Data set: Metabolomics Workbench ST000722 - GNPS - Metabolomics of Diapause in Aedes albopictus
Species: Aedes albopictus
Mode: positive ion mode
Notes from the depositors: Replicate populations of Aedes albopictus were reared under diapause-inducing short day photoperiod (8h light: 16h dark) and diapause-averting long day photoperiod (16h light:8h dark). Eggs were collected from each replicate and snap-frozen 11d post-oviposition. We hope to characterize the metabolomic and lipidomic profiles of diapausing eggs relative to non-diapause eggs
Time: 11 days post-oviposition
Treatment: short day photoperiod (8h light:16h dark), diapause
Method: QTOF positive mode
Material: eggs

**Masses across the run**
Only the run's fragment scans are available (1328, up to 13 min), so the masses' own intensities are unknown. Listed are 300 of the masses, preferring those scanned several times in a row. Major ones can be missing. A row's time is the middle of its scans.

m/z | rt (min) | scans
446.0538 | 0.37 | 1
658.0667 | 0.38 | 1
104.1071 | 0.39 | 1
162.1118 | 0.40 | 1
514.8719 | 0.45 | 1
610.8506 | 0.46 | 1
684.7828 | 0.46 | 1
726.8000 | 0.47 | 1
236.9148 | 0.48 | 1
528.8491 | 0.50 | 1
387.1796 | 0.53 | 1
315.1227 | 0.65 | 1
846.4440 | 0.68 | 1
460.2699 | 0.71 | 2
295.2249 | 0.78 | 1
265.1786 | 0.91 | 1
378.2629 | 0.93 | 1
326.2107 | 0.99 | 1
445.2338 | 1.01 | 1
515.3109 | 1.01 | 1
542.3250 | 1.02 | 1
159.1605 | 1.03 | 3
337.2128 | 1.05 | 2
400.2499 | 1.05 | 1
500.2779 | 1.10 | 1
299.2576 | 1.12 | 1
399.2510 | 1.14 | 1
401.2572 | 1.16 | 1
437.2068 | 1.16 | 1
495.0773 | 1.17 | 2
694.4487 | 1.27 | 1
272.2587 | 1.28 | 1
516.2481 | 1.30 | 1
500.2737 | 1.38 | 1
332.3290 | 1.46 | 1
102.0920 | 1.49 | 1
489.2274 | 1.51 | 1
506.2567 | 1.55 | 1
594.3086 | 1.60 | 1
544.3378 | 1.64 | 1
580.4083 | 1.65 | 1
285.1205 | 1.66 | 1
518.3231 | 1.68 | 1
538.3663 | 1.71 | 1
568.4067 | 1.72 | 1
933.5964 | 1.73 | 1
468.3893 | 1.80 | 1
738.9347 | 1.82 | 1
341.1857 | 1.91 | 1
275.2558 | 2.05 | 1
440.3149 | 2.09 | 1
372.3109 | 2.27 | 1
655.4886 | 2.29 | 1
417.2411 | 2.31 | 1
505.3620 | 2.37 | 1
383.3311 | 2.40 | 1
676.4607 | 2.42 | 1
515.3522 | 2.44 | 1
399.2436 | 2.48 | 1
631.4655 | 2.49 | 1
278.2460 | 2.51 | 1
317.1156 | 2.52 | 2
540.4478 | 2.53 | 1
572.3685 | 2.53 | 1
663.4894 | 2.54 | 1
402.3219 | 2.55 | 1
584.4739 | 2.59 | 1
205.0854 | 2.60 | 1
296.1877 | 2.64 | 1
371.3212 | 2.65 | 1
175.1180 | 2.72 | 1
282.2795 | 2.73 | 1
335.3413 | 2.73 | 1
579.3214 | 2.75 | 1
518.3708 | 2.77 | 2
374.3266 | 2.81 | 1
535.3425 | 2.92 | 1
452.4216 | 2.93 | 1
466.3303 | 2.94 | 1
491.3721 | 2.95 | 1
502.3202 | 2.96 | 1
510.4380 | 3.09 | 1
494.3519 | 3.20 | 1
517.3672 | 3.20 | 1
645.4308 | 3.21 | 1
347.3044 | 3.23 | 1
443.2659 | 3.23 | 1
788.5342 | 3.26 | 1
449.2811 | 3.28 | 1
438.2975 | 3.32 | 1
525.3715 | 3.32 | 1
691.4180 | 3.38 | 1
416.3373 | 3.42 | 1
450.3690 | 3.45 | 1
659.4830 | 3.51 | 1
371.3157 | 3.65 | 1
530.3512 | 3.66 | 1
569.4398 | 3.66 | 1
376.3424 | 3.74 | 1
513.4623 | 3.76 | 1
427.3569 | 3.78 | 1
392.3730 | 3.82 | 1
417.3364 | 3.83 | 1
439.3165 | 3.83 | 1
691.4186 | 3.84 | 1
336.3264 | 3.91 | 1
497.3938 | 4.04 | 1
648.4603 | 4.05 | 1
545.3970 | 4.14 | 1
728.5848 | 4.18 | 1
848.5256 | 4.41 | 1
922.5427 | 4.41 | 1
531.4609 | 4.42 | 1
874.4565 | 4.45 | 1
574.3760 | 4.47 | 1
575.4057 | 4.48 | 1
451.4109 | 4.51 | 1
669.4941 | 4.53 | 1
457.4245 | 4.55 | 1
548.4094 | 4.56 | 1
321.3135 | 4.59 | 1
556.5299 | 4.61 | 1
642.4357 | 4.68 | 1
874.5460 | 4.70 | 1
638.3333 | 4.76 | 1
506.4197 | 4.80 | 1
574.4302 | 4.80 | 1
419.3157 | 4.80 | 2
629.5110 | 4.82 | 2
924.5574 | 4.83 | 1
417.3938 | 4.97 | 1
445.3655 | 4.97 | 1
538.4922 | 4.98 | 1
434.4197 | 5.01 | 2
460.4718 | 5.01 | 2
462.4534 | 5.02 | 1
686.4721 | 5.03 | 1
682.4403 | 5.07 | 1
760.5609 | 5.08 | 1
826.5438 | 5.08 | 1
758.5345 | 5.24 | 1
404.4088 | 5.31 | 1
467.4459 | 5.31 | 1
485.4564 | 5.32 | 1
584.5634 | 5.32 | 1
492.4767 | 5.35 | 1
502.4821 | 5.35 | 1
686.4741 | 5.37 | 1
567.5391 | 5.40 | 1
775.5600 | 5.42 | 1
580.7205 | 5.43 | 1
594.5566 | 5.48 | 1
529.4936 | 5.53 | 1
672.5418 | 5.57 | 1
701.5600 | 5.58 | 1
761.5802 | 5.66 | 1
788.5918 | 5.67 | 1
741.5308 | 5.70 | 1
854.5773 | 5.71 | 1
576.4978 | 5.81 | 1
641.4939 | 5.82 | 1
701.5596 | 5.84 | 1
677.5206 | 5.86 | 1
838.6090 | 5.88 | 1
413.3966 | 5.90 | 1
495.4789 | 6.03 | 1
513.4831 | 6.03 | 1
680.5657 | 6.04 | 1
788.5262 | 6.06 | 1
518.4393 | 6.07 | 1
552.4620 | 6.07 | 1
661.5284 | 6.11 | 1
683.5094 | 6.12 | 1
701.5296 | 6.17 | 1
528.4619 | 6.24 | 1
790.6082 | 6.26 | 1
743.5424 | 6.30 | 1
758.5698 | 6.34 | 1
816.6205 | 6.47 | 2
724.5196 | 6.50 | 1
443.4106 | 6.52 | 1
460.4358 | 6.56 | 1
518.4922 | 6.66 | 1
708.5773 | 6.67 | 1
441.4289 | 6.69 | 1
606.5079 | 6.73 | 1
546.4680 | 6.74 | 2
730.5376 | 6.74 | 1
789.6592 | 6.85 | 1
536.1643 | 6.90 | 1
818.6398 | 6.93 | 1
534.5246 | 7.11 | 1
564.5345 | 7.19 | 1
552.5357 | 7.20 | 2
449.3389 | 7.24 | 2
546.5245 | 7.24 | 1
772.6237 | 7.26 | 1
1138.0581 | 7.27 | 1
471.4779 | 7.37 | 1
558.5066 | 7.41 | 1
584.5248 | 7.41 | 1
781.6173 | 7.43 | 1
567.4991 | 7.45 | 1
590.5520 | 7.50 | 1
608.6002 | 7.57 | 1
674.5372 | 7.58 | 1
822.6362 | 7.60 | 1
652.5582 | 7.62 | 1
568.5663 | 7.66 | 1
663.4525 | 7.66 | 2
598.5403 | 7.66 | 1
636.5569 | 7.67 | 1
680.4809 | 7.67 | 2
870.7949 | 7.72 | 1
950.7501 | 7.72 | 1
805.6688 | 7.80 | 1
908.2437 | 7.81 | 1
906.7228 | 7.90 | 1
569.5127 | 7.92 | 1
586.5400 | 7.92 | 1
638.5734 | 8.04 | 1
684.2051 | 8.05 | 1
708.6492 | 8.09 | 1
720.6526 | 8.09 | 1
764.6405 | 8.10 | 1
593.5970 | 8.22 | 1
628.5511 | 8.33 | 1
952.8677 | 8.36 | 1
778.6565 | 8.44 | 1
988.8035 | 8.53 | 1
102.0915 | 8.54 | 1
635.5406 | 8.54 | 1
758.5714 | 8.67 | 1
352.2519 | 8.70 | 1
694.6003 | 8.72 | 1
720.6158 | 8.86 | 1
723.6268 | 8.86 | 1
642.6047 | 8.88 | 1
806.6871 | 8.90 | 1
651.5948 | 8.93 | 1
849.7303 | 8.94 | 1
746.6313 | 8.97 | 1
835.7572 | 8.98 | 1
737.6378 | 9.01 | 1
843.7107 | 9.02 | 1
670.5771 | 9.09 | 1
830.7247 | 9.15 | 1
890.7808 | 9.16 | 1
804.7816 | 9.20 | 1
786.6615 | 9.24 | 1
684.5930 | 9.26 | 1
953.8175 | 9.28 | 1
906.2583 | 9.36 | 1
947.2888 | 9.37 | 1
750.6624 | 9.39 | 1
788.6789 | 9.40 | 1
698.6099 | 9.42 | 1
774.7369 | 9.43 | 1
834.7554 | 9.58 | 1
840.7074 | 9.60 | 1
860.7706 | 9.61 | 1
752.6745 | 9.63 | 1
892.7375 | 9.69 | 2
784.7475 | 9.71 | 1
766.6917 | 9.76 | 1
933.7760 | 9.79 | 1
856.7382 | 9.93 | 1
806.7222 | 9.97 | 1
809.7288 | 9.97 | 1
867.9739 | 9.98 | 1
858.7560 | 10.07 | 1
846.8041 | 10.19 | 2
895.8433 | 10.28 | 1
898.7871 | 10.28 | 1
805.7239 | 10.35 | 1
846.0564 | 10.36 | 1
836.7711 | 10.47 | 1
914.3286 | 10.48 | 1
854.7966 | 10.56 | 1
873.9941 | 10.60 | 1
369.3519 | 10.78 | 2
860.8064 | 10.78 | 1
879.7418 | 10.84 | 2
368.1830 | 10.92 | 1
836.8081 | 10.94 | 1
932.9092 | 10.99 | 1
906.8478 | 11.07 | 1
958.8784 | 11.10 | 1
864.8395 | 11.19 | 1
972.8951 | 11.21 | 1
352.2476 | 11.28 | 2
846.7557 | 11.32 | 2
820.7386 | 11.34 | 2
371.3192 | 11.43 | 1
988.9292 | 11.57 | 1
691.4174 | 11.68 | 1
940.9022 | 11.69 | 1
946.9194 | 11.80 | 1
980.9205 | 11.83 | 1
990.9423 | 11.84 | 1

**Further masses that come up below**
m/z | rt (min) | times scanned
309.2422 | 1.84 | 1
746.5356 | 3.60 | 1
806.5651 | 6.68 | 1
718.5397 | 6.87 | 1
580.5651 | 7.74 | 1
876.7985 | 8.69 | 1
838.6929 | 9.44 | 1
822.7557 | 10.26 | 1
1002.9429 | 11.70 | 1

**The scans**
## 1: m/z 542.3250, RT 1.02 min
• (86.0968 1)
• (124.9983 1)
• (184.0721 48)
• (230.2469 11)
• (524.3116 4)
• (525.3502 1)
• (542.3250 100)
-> A weak lead: LPC 20:5, C28H48NO7P, [M+H]+. A better scan would help confirm this. Estimated probability 0.65.
Annotated peaks:
  m/z 184.0721 C5H15NO4P+
  m/z 230.2469 C14H32NO+
  m/z 524.3116 C28H47NO6P+ (loss of H2O)
  m/z 542.3250 C28H49NO7P+ precursor

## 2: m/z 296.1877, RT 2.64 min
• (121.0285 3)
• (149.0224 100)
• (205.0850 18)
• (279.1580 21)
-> Likely Dibutyl phthalate, CCCCOC(=O)c1ccccc1C(=O)OCCCC or a close isomer (C16H22O4, [M+NH4]+). Estimated probability 0.90. Class: Benzene and substituted derivatives.
Annotated peaks:
  m/z 149.0224 C8H5O3+
  m/z 279.1580 C16H23O4+ (loss of NH3)
Ranked candidates for C16H22O4 [M+NH4]+:
  Dibutyl phthalate, CCCCOC(=O)c1ccccc1C(=O)OCCCC: 45%
  Diisobutyl phthalate, CC(C)COC(=O)c1ccccc1C(=O)OCC(C)C: 3%
  not listed: 52%

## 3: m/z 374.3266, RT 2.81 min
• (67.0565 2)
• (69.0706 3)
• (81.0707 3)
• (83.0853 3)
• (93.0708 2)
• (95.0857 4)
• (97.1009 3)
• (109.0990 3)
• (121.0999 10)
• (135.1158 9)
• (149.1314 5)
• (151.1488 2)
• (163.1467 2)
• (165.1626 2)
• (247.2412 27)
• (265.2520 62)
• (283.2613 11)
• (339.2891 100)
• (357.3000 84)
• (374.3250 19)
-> Lipid MG 18:1 (C21H40O4, [M+NH4]+); chains and positions are not fixed. Estimated probability 0.91.
Annotated peaks:
  m/z 95.0857 C7H11+
  m/z 135.1158 C10H15+
  m/z 149.1314 C11H17+
  m/z 247.2412 C18H31+
  m/z 265.2520 C18H33O+
  m/z 283.2613 C18H35O2+ (loss of C3H9NO2)
  m/z 339.2891 C21H39O3+ (loss of H2O + NH3)
  m/z 357.3000 C21H41O4+ (loss of NH3)
  m/z 374.3250 C21H44NO4+ precursor

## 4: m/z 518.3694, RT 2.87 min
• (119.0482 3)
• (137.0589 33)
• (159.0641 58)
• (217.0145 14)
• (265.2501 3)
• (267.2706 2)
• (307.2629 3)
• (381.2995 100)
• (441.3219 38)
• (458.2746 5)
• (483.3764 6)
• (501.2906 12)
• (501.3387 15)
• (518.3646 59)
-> [M+NH4]+ of C27H48O8; a weak lead is 2,3-diacetyloxypropyl 12-acetyloxyoctadecanoate, CCCCCCC(CCCCCCCCCCC(=O)OCC(COC(C)=O)OC(C)=O)OC(C)=O or something close to it. Estimated probability 0.52.
Annotated peaks:
  m/z 137.0589 C8H9O2+
  m/z 159.0641 C7H11O4+
  m/z 381.2995 C23H41O4+
  m/z 441.3219 C25H45O6+ (loss of C2H7NO2)
  m/z 501.3387 C27H49O8+ (loss of NH3)
  m/z 518.3646 C27H52NO8+ precursor
Ranked candidates for C27H48O8 [M+NH4]+:
  2,3-diacetyloxypropyl 12-acetyloxyoctadecanoate, CCCCCCC(CCCCCCCCCCC(=O)OCC(COC(C)=O)OC(C)=O)OC(C)=O: 39%
  1,3-diacetyloxypropan-2-yl 12-acetyloxyoctadecanoate, CCCCCCC(CCCCCCCCCCC(=O)OC(COC(C)=O)COC(C)=O)OC(C)=O: 7%
  2,3-diacetyloxypropyl 10-acetyloxyoctadecanoate, CCCCCCCCC(CCCCCCCCC(=O)OCC(COC(C)=O)OC(C)=O)OC(C)=O: 4%
  not listed: 50%

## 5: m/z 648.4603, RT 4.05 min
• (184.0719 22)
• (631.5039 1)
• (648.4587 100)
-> Likely the lipid PC 26:1 (C34H66NO8P, [M+H]+). A better scan would help confirm this. Estimated probability 0.86.
Annotated peaks:
  m/z 184.0719 C5H15NO4P+
  m/z 648.4587 C34H67NO8P+ precursor

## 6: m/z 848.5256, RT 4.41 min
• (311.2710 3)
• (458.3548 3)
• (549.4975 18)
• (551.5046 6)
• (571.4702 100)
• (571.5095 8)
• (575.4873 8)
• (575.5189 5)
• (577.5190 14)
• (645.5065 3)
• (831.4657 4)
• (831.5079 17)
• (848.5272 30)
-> PI 34:4, C43H75O13P, [M+NH4]+; phosphatidylinositol by its class-specific fragments. Sum composition; the individual chains are not resolved.
Annotated peaks:
  m/z 549.4975 C32H70O4P+
  m/z 571.4702 C37H63O4+
  m/z 571.5095 C38H67O3+
  m/z 575.4873 C33H67O7+
  m/z 575.5189 C41H67O+
  m/z 577.5190 C37H69O4+
  m/z 848.5272 C43H79NO13P+ precursor

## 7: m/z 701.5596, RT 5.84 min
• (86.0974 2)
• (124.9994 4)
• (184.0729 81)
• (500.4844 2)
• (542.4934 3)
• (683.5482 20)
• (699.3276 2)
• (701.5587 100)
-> [M+H]+ of SM 34:2;O2, C39H77N2O6P (rule-based lipid annotation). Only the total of carbons and double bonds is known.
Annotated peaks:
  m/z 124.9994 C2H6O4P+
  m/z 184.0729 C5H15NO4P+
  m/z 683.5482 C39H76N2O5P+ (loss of H2O)
  m/z 701.5587 C39H78N2O6P+ precursor

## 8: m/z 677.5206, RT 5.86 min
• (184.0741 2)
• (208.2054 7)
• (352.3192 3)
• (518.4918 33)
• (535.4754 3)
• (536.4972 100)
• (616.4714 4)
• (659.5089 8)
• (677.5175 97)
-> A weak lead: PE-Cer 34:1;O3, C36H73N2O7P, [M+H]+. Estimated probability 0.67.
Annotated peaks:
  m/z 208.2054 C14H26N+
  m/z 518.4918 C34H64NO2+
  m/z 616.4714 C34H67NO6P+ (loss of C2H7NO)
  m/z 659.5089 C36H72N2O6P+ (loss of H2O)
  m/z 677.5175 C36H74N2O7P+ precursor

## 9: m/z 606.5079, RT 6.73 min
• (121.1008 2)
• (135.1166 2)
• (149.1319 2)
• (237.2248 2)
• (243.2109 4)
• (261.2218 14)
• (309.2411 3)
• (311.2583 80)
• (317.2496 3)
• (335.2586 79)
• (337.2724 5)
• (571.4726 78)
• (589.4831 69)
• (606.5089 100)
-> Fragments are those of a diacylglycerol. Mass fits DG 16:1_18:3, C37H64O5, as [M+NH4]+. Double-bond positions are not determined.
Annotated peaks:
  m/z 243.2109 C18H27+
  m/z 261.2218 C18H29O+
  m/z 311.2583 C19H35O3+
  m/z 335.2586 C21H35O3+
  m/z 337.2724 C21H37O3+
  m/z 571.4726 C37H63O4+ (loss of H2O + NH3)
  m/z 589.4831 C37H65O5+ (loss of NH3)
  m/z 606.5089 C37H68NO5+ precursor

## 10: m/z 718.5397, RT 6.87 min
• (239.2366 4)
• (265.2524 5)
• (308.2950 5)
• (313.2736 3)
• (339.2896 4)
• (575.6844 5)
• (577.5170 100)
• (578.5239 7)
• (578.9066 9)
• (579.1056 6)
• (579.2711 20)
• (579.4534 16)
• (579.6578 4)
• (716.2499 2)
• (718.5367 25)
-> phosphatidylethanolamine; PE 34:1; C39H76NO8P; [M+H]+. Only the total of carbons and double bonds is known.
Annotated peaks:
  m/z 239.2366 C16H31O+
  m/z 265.2524 C18H33O+
  m/z 308.2950 C20H38NO+
  m/z 339.2896 C21H39O3+
  m/z 577.5170 C37H69O4+
  m/z 578.5239 C33H73NO4P+
  m/z 718.5367 C39H77NO8P+ precursor

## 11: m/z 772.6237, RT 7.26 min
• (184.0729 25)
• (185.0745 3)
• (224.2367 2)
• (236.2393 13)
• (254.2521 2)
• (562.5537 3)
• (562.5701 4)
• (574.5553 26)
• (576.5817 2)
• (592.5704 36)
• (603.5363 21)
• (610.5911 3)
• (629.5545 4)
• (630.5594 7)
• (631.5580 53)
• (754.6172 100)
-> Lipid HexCer 38:1;O3 (C44H85NO9, [M+H]+); chains and positions are not fixed. Estimated probability 0.90.
Annotated peaks:
  m/z 574.5553 C38H72NO2+
  m/z 754.6172 C44H84NO8+ (loss of H2O)

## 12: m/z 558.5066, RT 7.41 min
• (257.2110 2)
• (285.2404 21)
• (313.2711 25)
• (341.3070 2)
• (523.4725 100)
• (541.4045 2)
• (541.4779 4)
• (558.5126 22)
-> The fragments point to diacylglycerol: DG 14:0_16:0, C33H64O5, [M+NH4]+.
Annotated peaks:
  m/z 285.2404 C17H33O3+
  m/z 523.4725 C33H63O4+ (loss of H2O + NH3)
  m/z 558.5126 C33H68NO5+ precursor

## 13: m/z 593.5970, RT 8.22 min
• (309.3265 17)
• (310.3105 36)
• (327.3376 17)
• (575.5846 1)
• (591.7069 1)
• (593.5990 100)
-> Likely CCCCCCCCCCCCCCCCCC(=O)NCCNC(=O)CCCCCCCCCCCCCCCCC or a close isomer (C38H76N2O2, [M+H]+). Estimated probability 0.75. Class: Fatty Acyls.
Annotated peaks:
  m/z 309.3265 C20H41N2+
  m/z 310.3105 C20H40NO+
  m/z 327.3376 C20H43N2O+
  m/z 593.5990 C38H77N2O2+ precursor

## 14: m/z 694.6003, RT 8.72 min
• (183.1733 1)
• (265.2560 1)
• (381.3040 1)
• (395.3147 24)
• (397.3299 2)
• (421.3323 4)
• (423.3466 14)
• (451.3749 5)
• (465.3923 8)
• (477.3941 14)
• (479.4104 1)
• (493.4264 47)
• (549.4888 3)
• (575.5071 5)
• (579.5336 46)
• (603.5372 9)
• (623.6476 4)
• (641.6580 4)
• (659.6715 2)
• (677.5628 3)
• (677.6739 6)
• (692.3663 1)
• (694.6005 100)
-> Lipid: TG 39:2 (C42H76O6, [M+NH4]+). Sum composition; the individual chains are not resolved.
Annotated peaks:
  m/z 395.3147 C24H43O4+
  m/z 421.3323 C26H45O4+
  m/z 423.3466 C26H47O4+
  m/z 451.3749 C28H51O4+
  m/z 465.3923 C29H53O4+
  m/z 477.3941 C30H53O4+
  m/z 493.4264 C31H57O4+
  m/z 549.4888 C35H65O4+
  m/z 575.5071 C40H65NO+•
  m/z 579.5336 C37H71O4+
  m/z 694.6005 C42H80NO6+ precursor

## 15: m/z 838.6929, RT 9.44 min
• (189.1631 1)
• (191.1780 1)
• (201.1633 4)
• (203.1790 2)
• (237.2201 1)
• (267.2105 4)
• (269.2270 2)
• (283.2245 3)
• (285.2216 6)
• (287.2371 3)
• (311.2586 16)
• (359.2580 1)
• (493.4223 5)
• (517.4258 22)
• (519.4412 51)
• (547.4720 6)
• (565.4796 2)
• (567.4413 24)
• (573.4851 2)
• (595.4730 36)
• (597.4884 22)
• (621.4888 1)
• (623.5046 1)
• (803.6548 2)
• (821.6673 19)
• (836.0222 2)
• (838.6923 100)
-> [M+NH4]+ of TG 50:7, C53H88O6 (rule-based lipid annotation). Sum composition; the individual chains are not resolved.
Annotated peaks:
  m/z 201.1633 C15H21+
  m/z 267.2105 C20H27+
  m/z 283.2245 C17H31O3+
  m/z 285.2216 C20H29O+
  m/z 287.2371 C20H31O+
  m/z 311.2586 C19H35O3+
  m/z 493.4223 C31H57O4+
  m/z 517.4258 C33H57O4+
  m/z 519.4412 C33H59O4+
  m/z 547.4720 C35H63O4+
  m/z 565.4796 C35H65O5+
  m/z 567.4413 C37H59O4+
  m/z 573.4851 C37H65O4+
  m/z 595.4730 C39H63O4+
  m/z 597.4884 C39H65O4+
  m/z 821.6673 C53H89O6+ (loss of NH3)
  m/z 838.6923 C53H92NO6+ precursor

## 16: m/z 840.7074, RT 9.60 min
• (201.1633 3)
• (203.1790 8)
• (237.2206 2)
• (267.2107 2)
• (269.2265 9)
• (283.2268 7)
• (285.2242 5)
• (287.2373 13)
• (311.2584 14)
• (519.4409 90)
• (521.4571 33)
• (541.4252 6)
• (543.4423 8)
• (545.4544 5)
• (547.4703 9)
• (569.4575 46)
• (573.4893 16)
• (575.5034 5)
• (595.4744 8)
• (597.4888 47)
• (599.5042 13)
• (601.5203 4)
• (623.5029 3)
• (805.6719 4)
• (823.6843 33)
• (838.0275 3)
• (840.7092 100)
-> Lipid: TG 50:6 (C53H90O6, [M+NH4]+). Only the total of carbons and double bonds is known.
Annotated peaks:
  m/z 203.1790 C15H23+
  m/z 269.2265 C20H29+
  m/z 283.2268 C17H31O3+
  m/z 287.2373 C20H31O+
  m/z 311.2584 C19H35O3+
  m/z 519.4409 C33H59O4+
  m/z 521.4571 C33H61O4+
  m/z 541.4252 C35H57O4+
  m/z 543.4423 C35H59O4+
  m/z 545.4544 C35H61O4+
  m/z 547.4703 C35H63O4+
  m/z 569.4575 C37H61O4+
  m/z 573.4893 C37H65O4+
  m/z 575.5034 C37H67O4+
  m/z 595.4744 C39H63O4+
  m/z 597.4888 C39H65O4+
  m/z 599.5042 C39H67O4+
  m/z 601.5203 C39H69O4+
  m/z 805.6719 C53H89O5+ (loss of H2O + NH3)
  m/z 823.6843 C53H91O6+ (loss of NH3)
  m/z 840.7092 C53H94NO6+ precursor

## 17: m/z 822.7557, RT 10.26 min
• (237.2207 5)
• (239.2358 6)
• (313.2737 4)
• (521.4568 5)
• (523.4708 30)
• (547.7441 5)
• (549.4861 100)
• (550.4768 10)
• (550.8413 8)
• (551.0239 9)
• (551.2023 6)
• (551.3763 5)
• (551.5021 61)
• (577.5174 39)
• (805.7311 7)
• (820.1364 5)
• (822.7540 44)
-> Lipid: TG 48:1 (C51H96O6, [M+NH4]+). Only the total of carbons and double bonds is known.
Annotated peaks:
  m/z 237.2207 C16H29O+
  m/z 239.2358 C16H31O+
  m/z 313.2737 C19H37O3+
  m/z 521.4568 C33H61O4+
  m/z 523.4708 C33H63O4+
  m/z 549.4861 C35H65O4+
  m/z 551.5021 C35H67O4+
  m/z 577.5174 C37H69O4+
  m/z 805.7311 C51H97O6+ (loss of NH3)
  m/z 822.7540 C51H100NO6+ precursor

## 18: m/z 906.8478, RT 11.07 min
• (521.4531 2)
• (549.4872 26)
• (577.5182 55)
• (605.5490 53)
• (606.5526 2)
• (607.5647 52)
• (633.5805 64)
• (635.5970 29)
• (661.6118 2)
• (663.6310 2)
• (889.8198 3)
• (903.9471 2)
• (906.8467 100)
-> Lipid: TG 54:1 (C57H108O6, [M+NH4]+).
Annotated peaks:
  m/z 549.4872 C35H65O4+
  m/z 577.5182 C37H69O4+
  m/z 605.5490 C39H73O4+
  m/z 607.5647 C39H75O4+
  m/z 633.5805 C41H77O4+
  m/z 635.5970 C41H79O4+
  m/z 889.8198 C57H109O6+ (loss of NH3)
  m/z 906.8467 C57H112NO6+ precursor

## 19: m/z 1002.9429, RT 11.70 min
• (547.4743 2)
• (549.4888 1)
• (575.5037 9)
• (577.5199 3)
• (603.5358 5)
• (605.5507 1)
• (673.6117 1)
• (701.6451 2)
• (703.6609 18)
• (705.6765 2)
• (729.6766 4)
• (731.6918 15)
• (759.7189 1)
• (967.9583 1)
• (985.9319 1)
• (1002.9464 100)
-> [M+NH4]+ of TG 61:2, C64H120O6 (rule-based lipid annotation). Sum composition; the individual chains are not resolved.
Annotated peaks:
  m/z 575.5037 C37H67O4+
  m/z 577.5199 C37H69O4+
  m/z 603.5358 C39H71O4+
  m/z 605.5507 C39H73O4+
  m/z 701.6451 C46H85O4+
  m/z 703.6609 C46H87O4+
  m/z 705.6765 C46H89O4+
  m/z 729.6766 C48H89O4+
  m/z 731.6918 C48H91O4+
  m/z 759.7189 C50H95O4+
  m/z 1002.9464 C64H124NO6+ precursor

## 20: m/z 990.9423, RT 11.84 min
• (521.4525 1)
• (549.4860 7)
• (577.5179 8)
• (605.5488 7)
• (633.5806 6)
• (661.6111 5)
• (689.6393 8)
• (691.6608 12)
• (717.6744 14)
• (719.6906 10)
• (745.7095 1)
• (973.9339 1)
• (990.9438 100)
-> Level 3: TG 60:1 | C63H120O6 | [M+NH4]+.
Annotated peaks:
  m/z 549.4860 C35H65O4+
  m/z 577.5179 C37H69O4+
  m/z 605.5488 C39H73O4+
  m/z 633.5806 C41H77O4+
  m/z 661.6111 C43H81O4+
  m/z 689.6393 C45H85O4+
  m/z 691.6608 C45H87O4+
  m/z 717.6744 C47H89O4+
  m/z 719.6906 C47H91O4+
  m/z 745.7095 C49H93O4+
  m/z 990.9438 C63H124NO6+ precursor

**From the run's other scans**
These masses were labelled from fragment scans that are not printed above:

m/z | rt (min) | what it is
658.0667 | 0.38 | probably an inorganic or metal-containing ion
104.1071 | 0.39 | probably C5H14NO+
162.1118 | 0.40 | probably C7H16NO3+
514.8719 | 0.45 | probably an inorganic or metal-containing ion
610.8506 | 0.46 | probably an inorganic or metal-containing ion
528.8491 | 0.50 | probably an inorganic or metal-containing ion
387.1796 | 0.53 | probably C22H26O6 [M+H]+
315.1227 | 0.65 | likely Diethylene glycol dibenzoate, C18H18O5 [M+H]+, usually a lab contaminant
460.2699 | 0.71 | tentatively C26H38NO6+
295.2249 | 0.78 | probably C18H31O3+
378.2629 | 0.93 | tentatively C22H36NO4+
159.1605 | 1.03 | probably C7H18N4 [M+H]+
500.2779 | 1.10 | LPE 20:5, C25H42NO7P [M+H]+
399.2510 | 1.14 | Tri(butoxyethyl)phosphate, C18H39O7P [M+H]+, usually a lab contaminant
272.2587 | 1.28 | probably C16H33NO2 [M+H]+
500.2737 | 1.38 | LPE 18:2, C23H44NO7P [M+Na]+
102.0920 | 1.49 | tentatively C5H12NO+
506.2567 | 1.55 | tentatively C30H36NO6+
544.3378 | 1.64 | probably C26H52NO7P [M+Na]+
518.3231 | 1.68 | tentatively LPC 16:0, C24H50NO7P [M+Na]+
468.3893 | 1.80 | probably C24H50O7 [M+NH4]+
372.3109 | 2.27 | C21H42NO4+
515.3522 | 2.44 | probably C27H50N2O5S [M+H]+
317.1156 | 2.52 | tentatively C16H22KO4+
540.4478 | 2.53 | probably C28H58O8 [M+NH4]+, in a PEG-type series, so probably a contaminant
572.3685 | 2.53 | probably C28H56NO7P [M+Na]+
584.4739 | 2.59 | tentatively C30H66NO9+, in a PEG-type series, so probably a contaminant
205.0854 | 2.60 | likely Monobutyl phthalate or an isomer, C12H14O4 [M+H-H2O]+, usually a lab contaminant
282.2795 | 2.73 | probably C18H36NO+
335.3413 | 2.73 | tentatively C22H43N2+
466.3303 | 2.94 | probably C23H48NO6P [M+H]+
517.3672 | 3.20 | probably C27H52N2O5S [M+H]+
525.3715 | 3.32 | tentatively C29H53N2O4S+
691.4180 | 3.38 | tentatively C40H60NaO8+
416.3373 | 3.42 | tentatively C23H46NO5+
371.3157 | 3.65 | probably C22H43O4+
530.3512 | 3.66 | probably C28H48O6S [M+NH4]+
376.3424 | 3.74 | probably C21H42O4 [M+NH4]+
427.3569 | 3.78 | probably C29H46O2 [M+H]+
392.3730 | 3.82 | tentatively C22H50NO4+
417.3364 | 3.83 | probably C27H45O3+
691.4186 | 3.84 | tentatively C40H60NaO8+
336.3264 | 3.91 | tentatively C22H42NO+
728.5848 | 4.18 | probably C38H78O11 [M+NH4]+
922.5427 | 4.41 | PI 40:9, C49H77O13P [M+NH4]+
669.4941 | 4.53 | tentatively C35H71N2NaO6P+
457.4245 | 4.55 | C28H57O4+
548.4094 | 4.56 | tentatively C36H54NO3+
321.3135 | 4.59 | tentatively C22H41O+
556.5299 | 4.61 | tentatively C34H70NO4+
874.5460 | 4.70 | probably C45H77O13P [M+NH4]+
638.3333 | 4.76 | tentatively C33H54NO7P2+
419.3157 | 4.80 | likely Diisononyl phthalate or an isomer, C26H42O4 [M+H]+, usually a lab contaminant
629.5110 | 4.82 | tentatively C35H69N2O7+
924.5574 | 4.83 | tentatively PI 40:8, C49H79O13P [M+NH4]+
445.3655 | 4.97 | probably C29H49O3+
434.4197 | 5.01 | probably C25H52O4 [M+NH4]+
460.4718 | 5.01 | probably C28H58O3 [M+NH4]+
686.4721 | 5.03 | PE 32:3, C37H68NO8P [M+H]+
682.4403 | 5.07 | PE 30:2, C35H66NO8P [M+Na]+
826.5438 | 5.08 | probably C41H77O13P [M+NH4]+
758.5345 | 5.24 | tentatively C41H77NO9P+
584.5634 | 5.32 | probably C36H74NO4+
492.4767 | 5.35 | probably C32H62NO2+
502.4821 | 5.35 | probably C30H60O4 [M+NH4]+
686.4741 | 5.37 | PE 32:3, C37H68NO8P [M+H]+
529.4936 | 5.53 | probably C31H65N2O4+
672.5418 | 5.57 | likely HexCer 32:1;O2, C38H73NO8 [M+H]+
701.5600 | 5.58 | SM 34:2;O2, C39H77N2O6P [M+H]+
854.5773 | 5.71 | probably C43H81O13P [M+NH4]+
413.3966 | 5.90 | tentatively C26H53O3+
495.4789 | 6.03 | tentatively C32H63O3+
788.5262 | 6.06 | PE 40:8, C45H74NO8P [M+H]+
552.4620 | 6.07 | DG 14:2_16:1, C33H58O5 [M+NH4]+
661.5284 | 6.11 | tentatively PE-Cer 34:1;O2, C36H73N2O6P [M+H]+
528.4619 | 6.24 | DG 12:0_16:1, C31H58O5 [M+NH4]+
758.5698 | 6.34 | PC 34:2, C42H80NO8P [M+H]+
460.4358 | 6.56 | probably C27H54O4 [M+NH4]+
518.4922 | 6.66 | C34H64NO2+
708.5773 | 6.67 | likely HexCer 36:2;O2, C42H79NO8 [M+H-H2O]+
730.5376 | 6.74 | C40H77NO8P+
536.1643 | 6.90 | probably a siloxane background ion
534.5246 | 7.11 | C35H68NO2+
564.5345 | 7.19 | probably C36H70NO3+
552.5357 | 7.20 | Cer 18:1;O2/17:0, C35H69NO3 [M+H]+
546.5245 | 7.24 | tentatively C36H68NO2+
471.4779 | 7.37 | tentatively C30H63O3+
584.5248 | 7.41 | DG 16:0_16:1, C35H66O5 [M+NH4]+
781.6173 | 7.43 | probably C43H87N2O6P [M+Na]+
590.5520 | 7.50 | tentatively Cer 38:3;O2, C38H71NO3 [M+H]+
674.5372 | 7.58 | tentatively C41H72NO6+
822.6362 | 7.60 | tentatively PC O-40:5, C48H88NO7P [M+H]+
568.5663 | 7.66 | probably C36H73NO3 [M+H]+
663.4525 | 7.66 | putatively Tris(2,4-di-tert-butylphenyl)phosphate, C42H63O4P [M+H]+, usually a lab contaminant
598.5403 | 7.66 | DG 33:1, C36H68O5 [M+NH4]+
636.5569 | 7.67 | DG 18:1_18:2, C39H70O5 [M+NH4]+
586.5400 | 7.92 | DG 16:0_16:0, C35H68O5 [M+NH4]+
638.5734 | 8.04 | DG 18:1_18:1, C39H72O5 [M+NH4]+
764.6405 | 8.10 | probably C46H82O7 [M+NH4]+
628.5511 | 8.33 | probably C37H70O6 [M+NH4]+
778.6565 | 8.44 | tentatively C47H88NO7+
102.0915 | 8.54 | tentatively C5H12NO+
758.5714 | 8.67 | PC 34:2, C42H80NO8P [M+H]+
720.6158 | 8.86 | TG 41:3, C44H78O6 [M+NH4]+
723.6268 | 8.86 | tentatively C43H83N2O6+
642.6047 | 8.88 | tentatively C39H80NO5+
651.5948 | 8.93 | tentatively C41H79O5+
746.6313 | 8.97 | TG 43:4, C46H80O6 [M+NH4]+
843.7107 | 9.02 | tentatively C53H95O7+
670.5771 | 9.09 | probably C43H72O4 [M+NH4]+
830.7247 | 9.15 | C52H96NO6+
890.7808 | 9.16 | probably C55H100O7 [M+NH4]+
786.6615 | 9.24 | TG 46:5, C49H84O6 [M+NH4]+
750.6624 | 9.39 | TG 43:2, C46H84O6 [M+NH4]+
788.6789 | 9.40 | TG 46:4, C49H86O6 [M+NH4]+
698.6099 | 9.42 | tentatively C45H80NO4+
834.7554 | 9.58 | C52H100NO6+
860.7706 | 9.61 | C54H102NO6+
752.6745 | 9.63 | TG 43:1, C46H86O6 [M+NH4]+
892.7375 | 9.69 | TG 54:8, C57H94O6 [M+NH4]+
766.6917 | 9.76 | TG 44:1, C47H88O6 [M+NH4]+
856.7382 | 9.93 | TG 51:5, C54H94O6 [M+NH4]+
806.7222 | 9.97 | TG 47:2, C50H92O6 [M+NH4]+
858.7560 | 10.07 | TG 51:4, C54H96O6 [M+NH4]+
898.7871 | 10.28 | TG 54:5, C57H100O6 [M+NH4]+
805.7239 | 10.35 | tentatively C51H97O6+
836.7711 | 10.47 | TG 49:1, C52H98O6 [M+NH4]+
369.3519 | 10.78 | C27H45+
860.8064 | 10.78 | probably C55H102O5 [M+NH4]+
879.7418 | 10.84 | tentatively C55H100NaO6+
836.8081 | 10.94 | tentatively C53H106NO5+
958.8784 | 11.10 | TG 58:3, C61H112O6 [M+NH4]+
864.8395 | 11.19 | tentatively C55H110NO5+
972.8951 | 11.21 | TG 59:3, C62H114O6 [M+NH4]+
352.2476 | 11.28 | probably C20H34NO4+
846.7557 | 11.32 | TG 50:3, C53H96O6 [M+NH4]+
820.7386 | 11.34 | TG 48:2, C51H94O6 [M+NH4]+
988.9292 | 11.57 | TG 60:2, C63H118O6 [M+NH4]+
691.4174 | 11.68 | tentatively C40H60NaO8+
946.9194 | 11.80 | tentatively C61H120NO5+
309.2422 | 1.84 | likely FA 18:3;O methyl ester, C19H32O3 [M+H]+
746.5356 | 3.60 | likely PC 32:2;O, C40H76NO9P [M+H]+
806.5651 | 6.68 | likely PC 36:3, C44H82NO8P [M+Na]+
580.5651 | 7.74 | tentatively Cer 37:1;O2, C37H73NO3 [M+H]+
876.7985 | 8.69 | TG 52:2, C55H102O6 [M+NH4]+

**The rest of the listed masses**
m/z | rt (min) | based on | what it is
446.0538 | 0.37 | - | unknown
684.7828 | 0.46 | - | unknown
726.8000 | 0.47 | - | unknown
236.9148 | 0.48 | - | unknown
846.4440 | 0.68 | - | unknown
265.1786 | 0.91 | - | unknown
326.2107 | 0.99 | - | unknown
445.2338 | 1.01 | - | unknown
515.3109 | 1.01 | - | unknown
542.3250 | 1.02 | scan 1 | tentatively LPC 20:5, C28H48NO7P [M+H]+
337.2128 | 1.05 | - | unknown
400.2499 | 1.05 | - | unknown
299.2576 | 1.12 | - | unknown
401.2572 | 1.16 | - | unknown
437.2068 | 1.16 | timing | probably [M+K]+ of the molecule that gives 399.2510 (Tri(butoxyethyl)phosphate), usually a lab contaminant
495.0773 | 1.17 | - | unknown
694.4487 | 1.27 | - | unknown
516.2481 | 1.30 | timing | probably [M+K]+ of the molecule that gives 500.2737 (LPE 18:2)
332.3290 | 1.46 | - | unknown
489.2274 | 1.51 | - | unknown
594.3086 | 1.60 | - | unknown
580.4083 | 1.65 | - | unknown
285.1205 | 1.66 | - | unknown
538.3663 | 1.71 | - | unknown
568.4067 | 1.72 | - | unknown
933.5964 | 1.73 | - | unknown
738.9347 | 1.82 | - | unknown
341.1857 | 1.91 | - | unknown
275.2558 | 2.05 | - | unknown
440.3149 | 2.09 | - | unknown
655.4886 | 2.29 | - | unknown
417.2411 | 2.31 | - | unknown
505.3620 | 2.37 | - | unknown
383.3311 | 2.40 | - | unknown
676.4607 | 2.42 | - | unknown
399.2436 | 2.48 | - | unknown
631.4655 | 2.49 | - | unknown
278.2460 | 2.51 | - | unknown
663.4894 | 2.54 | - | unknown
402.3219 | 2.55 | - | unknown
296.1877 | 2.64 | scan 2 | likely Dibutyl phthalate or an isomer, C16H22O4 [M+NH4]+, usually a lab contaminant
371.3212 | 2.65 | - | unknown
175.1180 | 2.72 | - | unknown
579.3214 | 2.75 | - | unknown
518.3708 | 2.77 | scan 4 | tentatively 2,3-diacetyloxypropyl 12-acetyloxyoctadecanoate or an isomer, C27H48O8 [M+NH4]+
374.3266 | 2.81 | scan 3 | MG 18:1, C21H40O4 [M+NH4]+
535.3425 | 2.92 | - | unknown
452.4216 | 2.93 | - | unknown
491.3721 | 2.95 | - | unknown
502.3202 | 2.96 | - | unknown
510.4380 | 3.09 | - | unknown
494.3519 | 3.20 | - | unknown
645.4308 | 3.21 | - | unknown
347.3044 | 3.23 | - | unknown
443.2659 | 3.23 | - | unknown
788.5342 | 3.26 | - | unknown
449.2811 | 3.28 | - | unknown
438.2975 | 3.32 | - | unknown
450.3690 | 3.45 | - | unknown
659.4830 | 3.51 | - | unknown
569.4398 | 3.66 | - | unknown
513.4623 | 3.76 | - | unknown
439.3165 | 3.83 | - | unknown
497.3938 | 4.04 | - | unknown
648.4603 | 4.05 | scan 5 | likely PC 26:1, C34H66NO8P [M+H]+
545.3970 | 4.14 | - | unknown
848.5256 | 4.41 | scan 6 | PI 34:4, C43H75O13P [M+NH4]+
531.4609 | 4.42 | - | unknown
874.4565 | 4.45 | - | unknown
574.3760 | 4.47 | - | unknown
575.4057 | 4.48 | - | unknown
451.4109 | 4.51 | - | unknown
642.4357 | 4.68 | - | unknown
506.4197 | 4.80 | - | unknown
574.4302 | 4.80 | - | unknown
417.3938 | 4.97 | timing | probably [M+H]+ of the molecule that gives 434.4197 (C25H52O4)
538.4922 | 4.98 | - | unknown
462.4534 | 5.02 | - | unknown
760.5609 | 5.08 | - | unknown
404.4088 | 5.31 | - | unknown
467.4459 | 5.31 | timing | probably [M+H-H2O]+ of the molecule that gives 502.4821 (C30H60O4)
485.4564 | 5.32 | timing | probably [M+H]+ of the molecule that gives 502.4821 (C30H60O4)
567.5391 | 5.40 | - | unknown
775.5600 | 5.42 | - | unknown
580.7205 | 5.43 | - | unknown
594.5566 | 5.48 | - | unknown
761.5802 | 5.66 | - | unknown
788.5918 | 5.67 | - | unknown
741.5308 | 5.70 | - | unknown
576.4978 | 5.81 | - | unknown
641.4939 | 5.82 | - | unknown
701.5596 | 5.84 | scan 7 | SM 34:2;O2, C39H77N2O6P [M+H]+
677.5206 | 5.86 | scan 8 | tentatively PE-Cer 34:1;O3, C36H73N2O7P [M+H]+
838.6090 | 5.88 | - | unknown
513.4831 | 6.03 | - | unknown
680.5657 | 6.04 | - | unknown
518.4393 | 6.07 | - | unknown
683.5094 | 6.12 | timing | probably [M+Na]+ of the molecule that gives 661.5284 (tentatively PE-Cer 34:1;O2)
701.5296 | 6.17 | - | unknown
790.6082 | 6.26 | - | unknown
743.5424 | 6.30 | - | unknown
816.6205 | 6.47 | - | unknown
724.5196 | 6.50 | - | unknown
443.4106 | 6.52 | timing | probably [M+H]+ of the molecule that gives 460.4358 (C27H54O4)
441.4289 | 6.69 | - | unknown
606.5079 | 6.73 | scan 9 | DG 16:1_18:3, C37H64O5 [M+NH4]+
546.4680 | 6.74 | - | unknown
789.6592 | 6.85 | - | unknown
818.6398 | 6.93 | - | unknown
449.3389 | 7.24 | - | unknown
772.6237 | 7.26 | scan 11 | HexCer 38:1;O3, C44H85NO9 [M+H]+
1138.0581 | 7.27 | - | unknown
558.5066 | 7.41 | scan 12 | DG 14:0_16:0, C33H64O5 [M+NH4]+
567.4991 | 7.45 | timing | probably [M+H]+ of the molecule that gives 584.5248 (DG 16:0_16:1)
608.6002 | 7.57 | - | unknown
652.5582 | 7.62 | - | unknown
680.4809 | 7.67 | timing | probably [M+NH4]+ of the molecule that gives 663.4525 (putatively Tris(2,4-di-tert-butylphenyl)phosphate), usually a lab contaminant
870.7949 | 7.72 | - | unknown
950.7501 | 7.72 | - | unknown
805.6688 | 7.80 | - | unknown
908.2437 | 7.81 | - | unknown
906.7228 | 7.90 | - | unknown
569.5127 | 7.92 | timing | probably [M+H]+ of the molecule that gives 586.5400 (DG 16:0_16:0)
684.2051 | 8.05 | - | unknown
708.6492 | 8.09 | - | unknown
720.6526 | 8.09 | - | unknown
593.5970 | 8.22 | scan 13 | likely CCCCCCCCCCCCCCCCCC(=O)NCCNC(=O)CCCCCCCCCCCCCCCCC or an isomer, C38H76N2O2 [M+H]+, usually a lab contaminant
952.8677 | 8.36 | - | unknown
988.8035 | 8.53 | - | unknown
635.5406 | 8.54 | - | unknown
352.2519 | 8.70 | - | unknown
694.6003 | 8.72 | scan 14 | TG 39:2, C42H76O6 [M+NH4]+
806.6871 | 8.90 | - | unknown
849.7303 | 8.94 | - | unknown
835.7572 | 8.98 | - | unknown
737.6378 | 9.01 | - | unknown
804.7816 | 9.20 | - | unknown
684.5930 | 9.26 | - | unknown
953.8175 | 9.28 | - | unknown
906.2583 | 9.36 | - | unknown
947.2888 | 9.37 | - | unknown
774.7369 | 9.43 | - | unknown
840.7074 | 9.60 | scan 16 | TG 50:6, C53H90O6 [M+NH4]+
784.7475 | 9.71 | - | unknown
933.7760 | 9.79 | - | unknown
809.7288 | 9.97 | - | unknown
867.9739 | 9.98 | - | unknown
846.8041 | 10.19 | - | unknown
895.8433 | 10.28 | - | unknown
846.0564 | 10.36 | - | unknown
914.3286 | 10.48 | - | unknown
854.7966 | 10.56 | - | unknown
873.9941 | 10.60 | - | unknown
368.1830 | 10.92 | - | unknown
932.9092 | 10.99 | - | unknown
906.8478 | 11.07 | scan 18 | TG 54:1, C57H108O6 [M+NH4]+
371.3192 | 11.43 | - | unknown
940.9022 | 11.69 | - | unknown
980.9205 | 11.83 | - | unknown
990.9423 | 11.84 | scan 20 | TG 60:1, C63H120O6 [M+NH4]+
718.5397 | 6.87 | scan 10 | PE 34:1, C39H76NO8P [M+H]+
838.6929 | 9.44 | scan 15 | TG 50:7, C53H88O6 [M+NH4]+
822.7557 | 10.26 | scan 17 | TG 48:1, C51H96O6 [M+NH4]+
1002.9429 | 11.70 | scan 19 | TG 61:2, C64H120O6 [M+NH4]+

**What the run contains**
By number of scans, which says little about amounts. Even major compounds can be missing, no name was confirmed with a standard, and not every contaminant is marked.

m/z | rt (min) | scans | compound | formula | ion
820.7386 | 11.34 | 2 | TG 48:2 | C51H94O6 | [M+NH4]+
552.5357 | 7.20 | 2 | Cer 18:1;O2/17:0 | C35H69NO3 | [M+H]+
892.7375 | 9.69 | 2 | TG 54:8 | C57H94O6 | [M+NH4]+
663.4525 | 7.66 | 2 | putatively Tris(2,4-di-tert-butylphenyl)phosphate, usually a lab contaminant | C42H63O4P | [M+H]+
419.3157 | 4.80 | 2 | likely Diisononyl phthalate or an isomer, usually a lab contaminant | C26H42O4 | [M+H]+
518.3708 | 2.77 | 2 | tentatively 2,3-diacetyloxypropyl 12-acetyloxyoctadecanoate or an isomer | C27H48O8 | [M+NH4]+
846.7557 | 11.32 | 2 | TG 50:3 | C53H96O6 | [M+NH4]+
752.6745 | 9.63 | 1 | TG 43:1 | C46H86O6 | [M+NH4]+
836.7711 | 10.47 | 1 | TG 49:1 | C52H98O6 | [M+NH4]+
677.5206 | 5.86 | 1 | tentatively PE-Cer 34:1;O3 | C36H73N2O7P | [M+H]+
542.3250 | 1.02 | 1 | tentatively LPC 20:5 | C28H48NO7P | [M+H]+
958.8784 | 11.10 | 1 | TG 58:3 | C61H112O6 | [M+NH4]+
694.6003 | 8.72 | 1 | TG 39:2 | C42H76O6 | [M+NH4]+
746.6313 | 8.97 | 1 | TG 43:4 | C46H80O6 | [M+NH4]+
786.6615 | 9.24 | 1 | TG 46:5 | C49H84O6 | [M+NH4]+
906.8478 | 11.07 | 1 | TG 54:1 | C57H108O6 | [M+NH4]+
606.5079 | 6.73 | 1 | DG 16:1_18:3 | C37H64O5 | [M+NH4]+
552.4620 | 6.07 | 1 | DG 14:2_16:1 | C33H58O5 | [M+NH4]+
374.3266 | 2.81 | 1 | MG 18:1 | C21H40O4 | [M+NH4]+
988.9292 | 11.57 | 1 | TG 60:2 | C63H118O6 | [M+NH4]+
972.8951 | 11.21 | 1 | TG 59:3 | C62H114O6 | [M+NH4]+
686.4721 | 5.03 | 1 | PE 32:3 | C37H68NO8P | [M+H]+
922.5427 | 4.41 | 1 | PI 40:9 | C49H77O13P | [M+NH4]+
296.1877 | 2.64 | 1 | likely Dibutyl phthalate or an isomer, usually a lab contaminant | C16H22O4 | [M+NH4]+
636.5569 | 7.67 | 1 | DG 18:1_18:2 | C39H70O5 | [M+NH4]+
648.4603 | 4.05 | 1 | likely PC 26:1 | C34H66NO8P | [M+H]+
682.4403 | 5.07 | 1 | PE 30:2 | C35H66NO8P | [M+Na]+
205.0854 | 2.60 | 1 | likely Monobutyl phthalate or an isomer, usually a lab contaminant | C12H14O4 | [M+H-H2O]+
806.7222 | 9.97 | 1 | TG 47:2 | C50H92O6 | [M+NH4]+
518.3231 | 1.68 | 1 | tentatively LPC 16:0 | C24H50NO7P | [M+Na]+
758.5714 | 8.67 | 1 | PC 34:2 | C42H80NO8P | [M+H]+
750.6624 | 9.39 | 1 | TG 43:2 | C46H84O6 | [M+NH4]+
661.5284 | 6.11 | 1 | tentatively PE-Cer 34:1;O2 | C36H73N2O6P | [M+H]+
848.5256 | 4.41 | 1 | PI 34:4 | C43H75O13P | [M+NH4]+
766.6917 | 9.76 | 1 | TG 44:1 | C47H88O6 | [M+NH4]+
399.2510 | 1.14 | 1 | Tri(butoxyethyl)phosphate, usually a lab contaminant | C18H39O7P | [M+H]+
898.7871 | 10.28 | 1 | TG 54:5 | C57H100O6 | [M+NH4]+
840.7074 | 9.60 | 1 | TG 50:6 | C53H90O6 | [M+NH4]+
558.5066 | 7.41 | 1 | DG 14:0_16:0 | C33H64O5 | [M+NH4]+
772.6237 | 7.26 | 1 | HexCer 38:1;O3 | C44H85NO9 | [M+H]+
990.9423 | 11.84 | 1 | TG 60:1 | C63H120O6 | [M+NH4]+
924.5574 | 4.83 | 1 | tentatively PI 40:8 | C49H79O13P | [M+NH4]+
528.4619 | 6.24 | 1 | DG 12:0_16:1 | C31H58O5 | [M+NH4]+
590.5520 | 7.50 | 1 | tentatively Cer 38:3;O2 | C38H71NO3 | [M+H]+
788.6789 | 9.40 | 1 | TG 46:4 | C49H86O6 | [M+NH4]+
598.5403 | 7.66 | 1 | DG 33:1 | C36H68O5 | [M+NH4]+
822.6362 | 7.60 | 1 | tentatively PC O-40:5 | C48H88NO7P | [M+H]+
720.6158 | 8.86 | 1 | TG 41:3 | C44H78O6 | [M+NH4]+
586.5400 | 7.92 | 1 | DG 16:0_16:0 | C35H68O5 | [M+NH4]+
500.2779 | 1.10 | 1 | LPE 20:5 | C25H42NO7P | [M+H]+
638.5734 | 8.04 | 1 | DG 18:1_18:1 | C39H72O5 | [M+NH4]+
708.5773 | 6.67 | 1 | likely HexCer 36:2;O2 | C42H79NO8 | [M+H-H2O]+
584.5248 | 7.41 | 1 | DG 16:0_16:1 | C35H66O5 | [M+NH4]+
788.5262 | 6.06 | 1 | PE 40:8 | C45H74NO8P | [M+H]+
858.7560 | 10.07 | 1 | TG 51:4 | C54H96O6 | [M+NH4]+
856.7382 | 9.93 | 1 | TG 51:5 | C54H94O6 | [M+NH4]+
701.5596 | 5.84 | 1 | SM 34:2;O2 | C39H77N2O6P | [M+H]+
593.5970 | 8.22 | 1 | likely CCCCCCCCCCCCCCCCCC(=O)NCCNC(=O)CCCCCCCCCCCCCCCCC or an isomer, usually a lab contaminant | C38H76N2O2 | [M+H]+
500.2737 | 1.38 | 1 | LPE 18:2 | C23H44NO7P | [M+Na]+
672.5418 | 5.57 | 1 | likely HexCer 32:1;O2 | C38H73NO8 | [M+H]+
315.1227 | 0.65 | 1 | likely Diethylene glycol dibenzoate, usually a lab contaminant | C18H18O5 | [M+H]+
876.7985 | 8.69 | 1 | TG 52:2 | C55H102O6 | [M+NH4]+
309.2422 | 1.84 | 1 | likely FA 18:3;O methyl ester | C19H32O3 | [M+H]+
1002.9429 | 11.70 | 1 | TG 61:2 | C64H120O6 | [M+NH4]+
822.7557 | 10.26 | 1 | TG 48:1 | C51H96O6 | [M+NH4]+
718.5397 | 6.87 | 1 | PE 34:1 | C39H76NO8P | [M+H]+
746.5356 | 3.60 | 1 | likely PC 32:2;O | C40H76NO9P | [M+H]+
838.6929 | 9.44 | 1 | TG 50:7 | C53H88O6 | [M+NH4]+
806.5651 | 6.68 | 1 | likely PC 36:3 | C44H82NO8P | [M+Na]+
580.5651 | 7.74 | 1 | tentatively Cer 37:1;O2 | C37H73NO3 | [M+H]+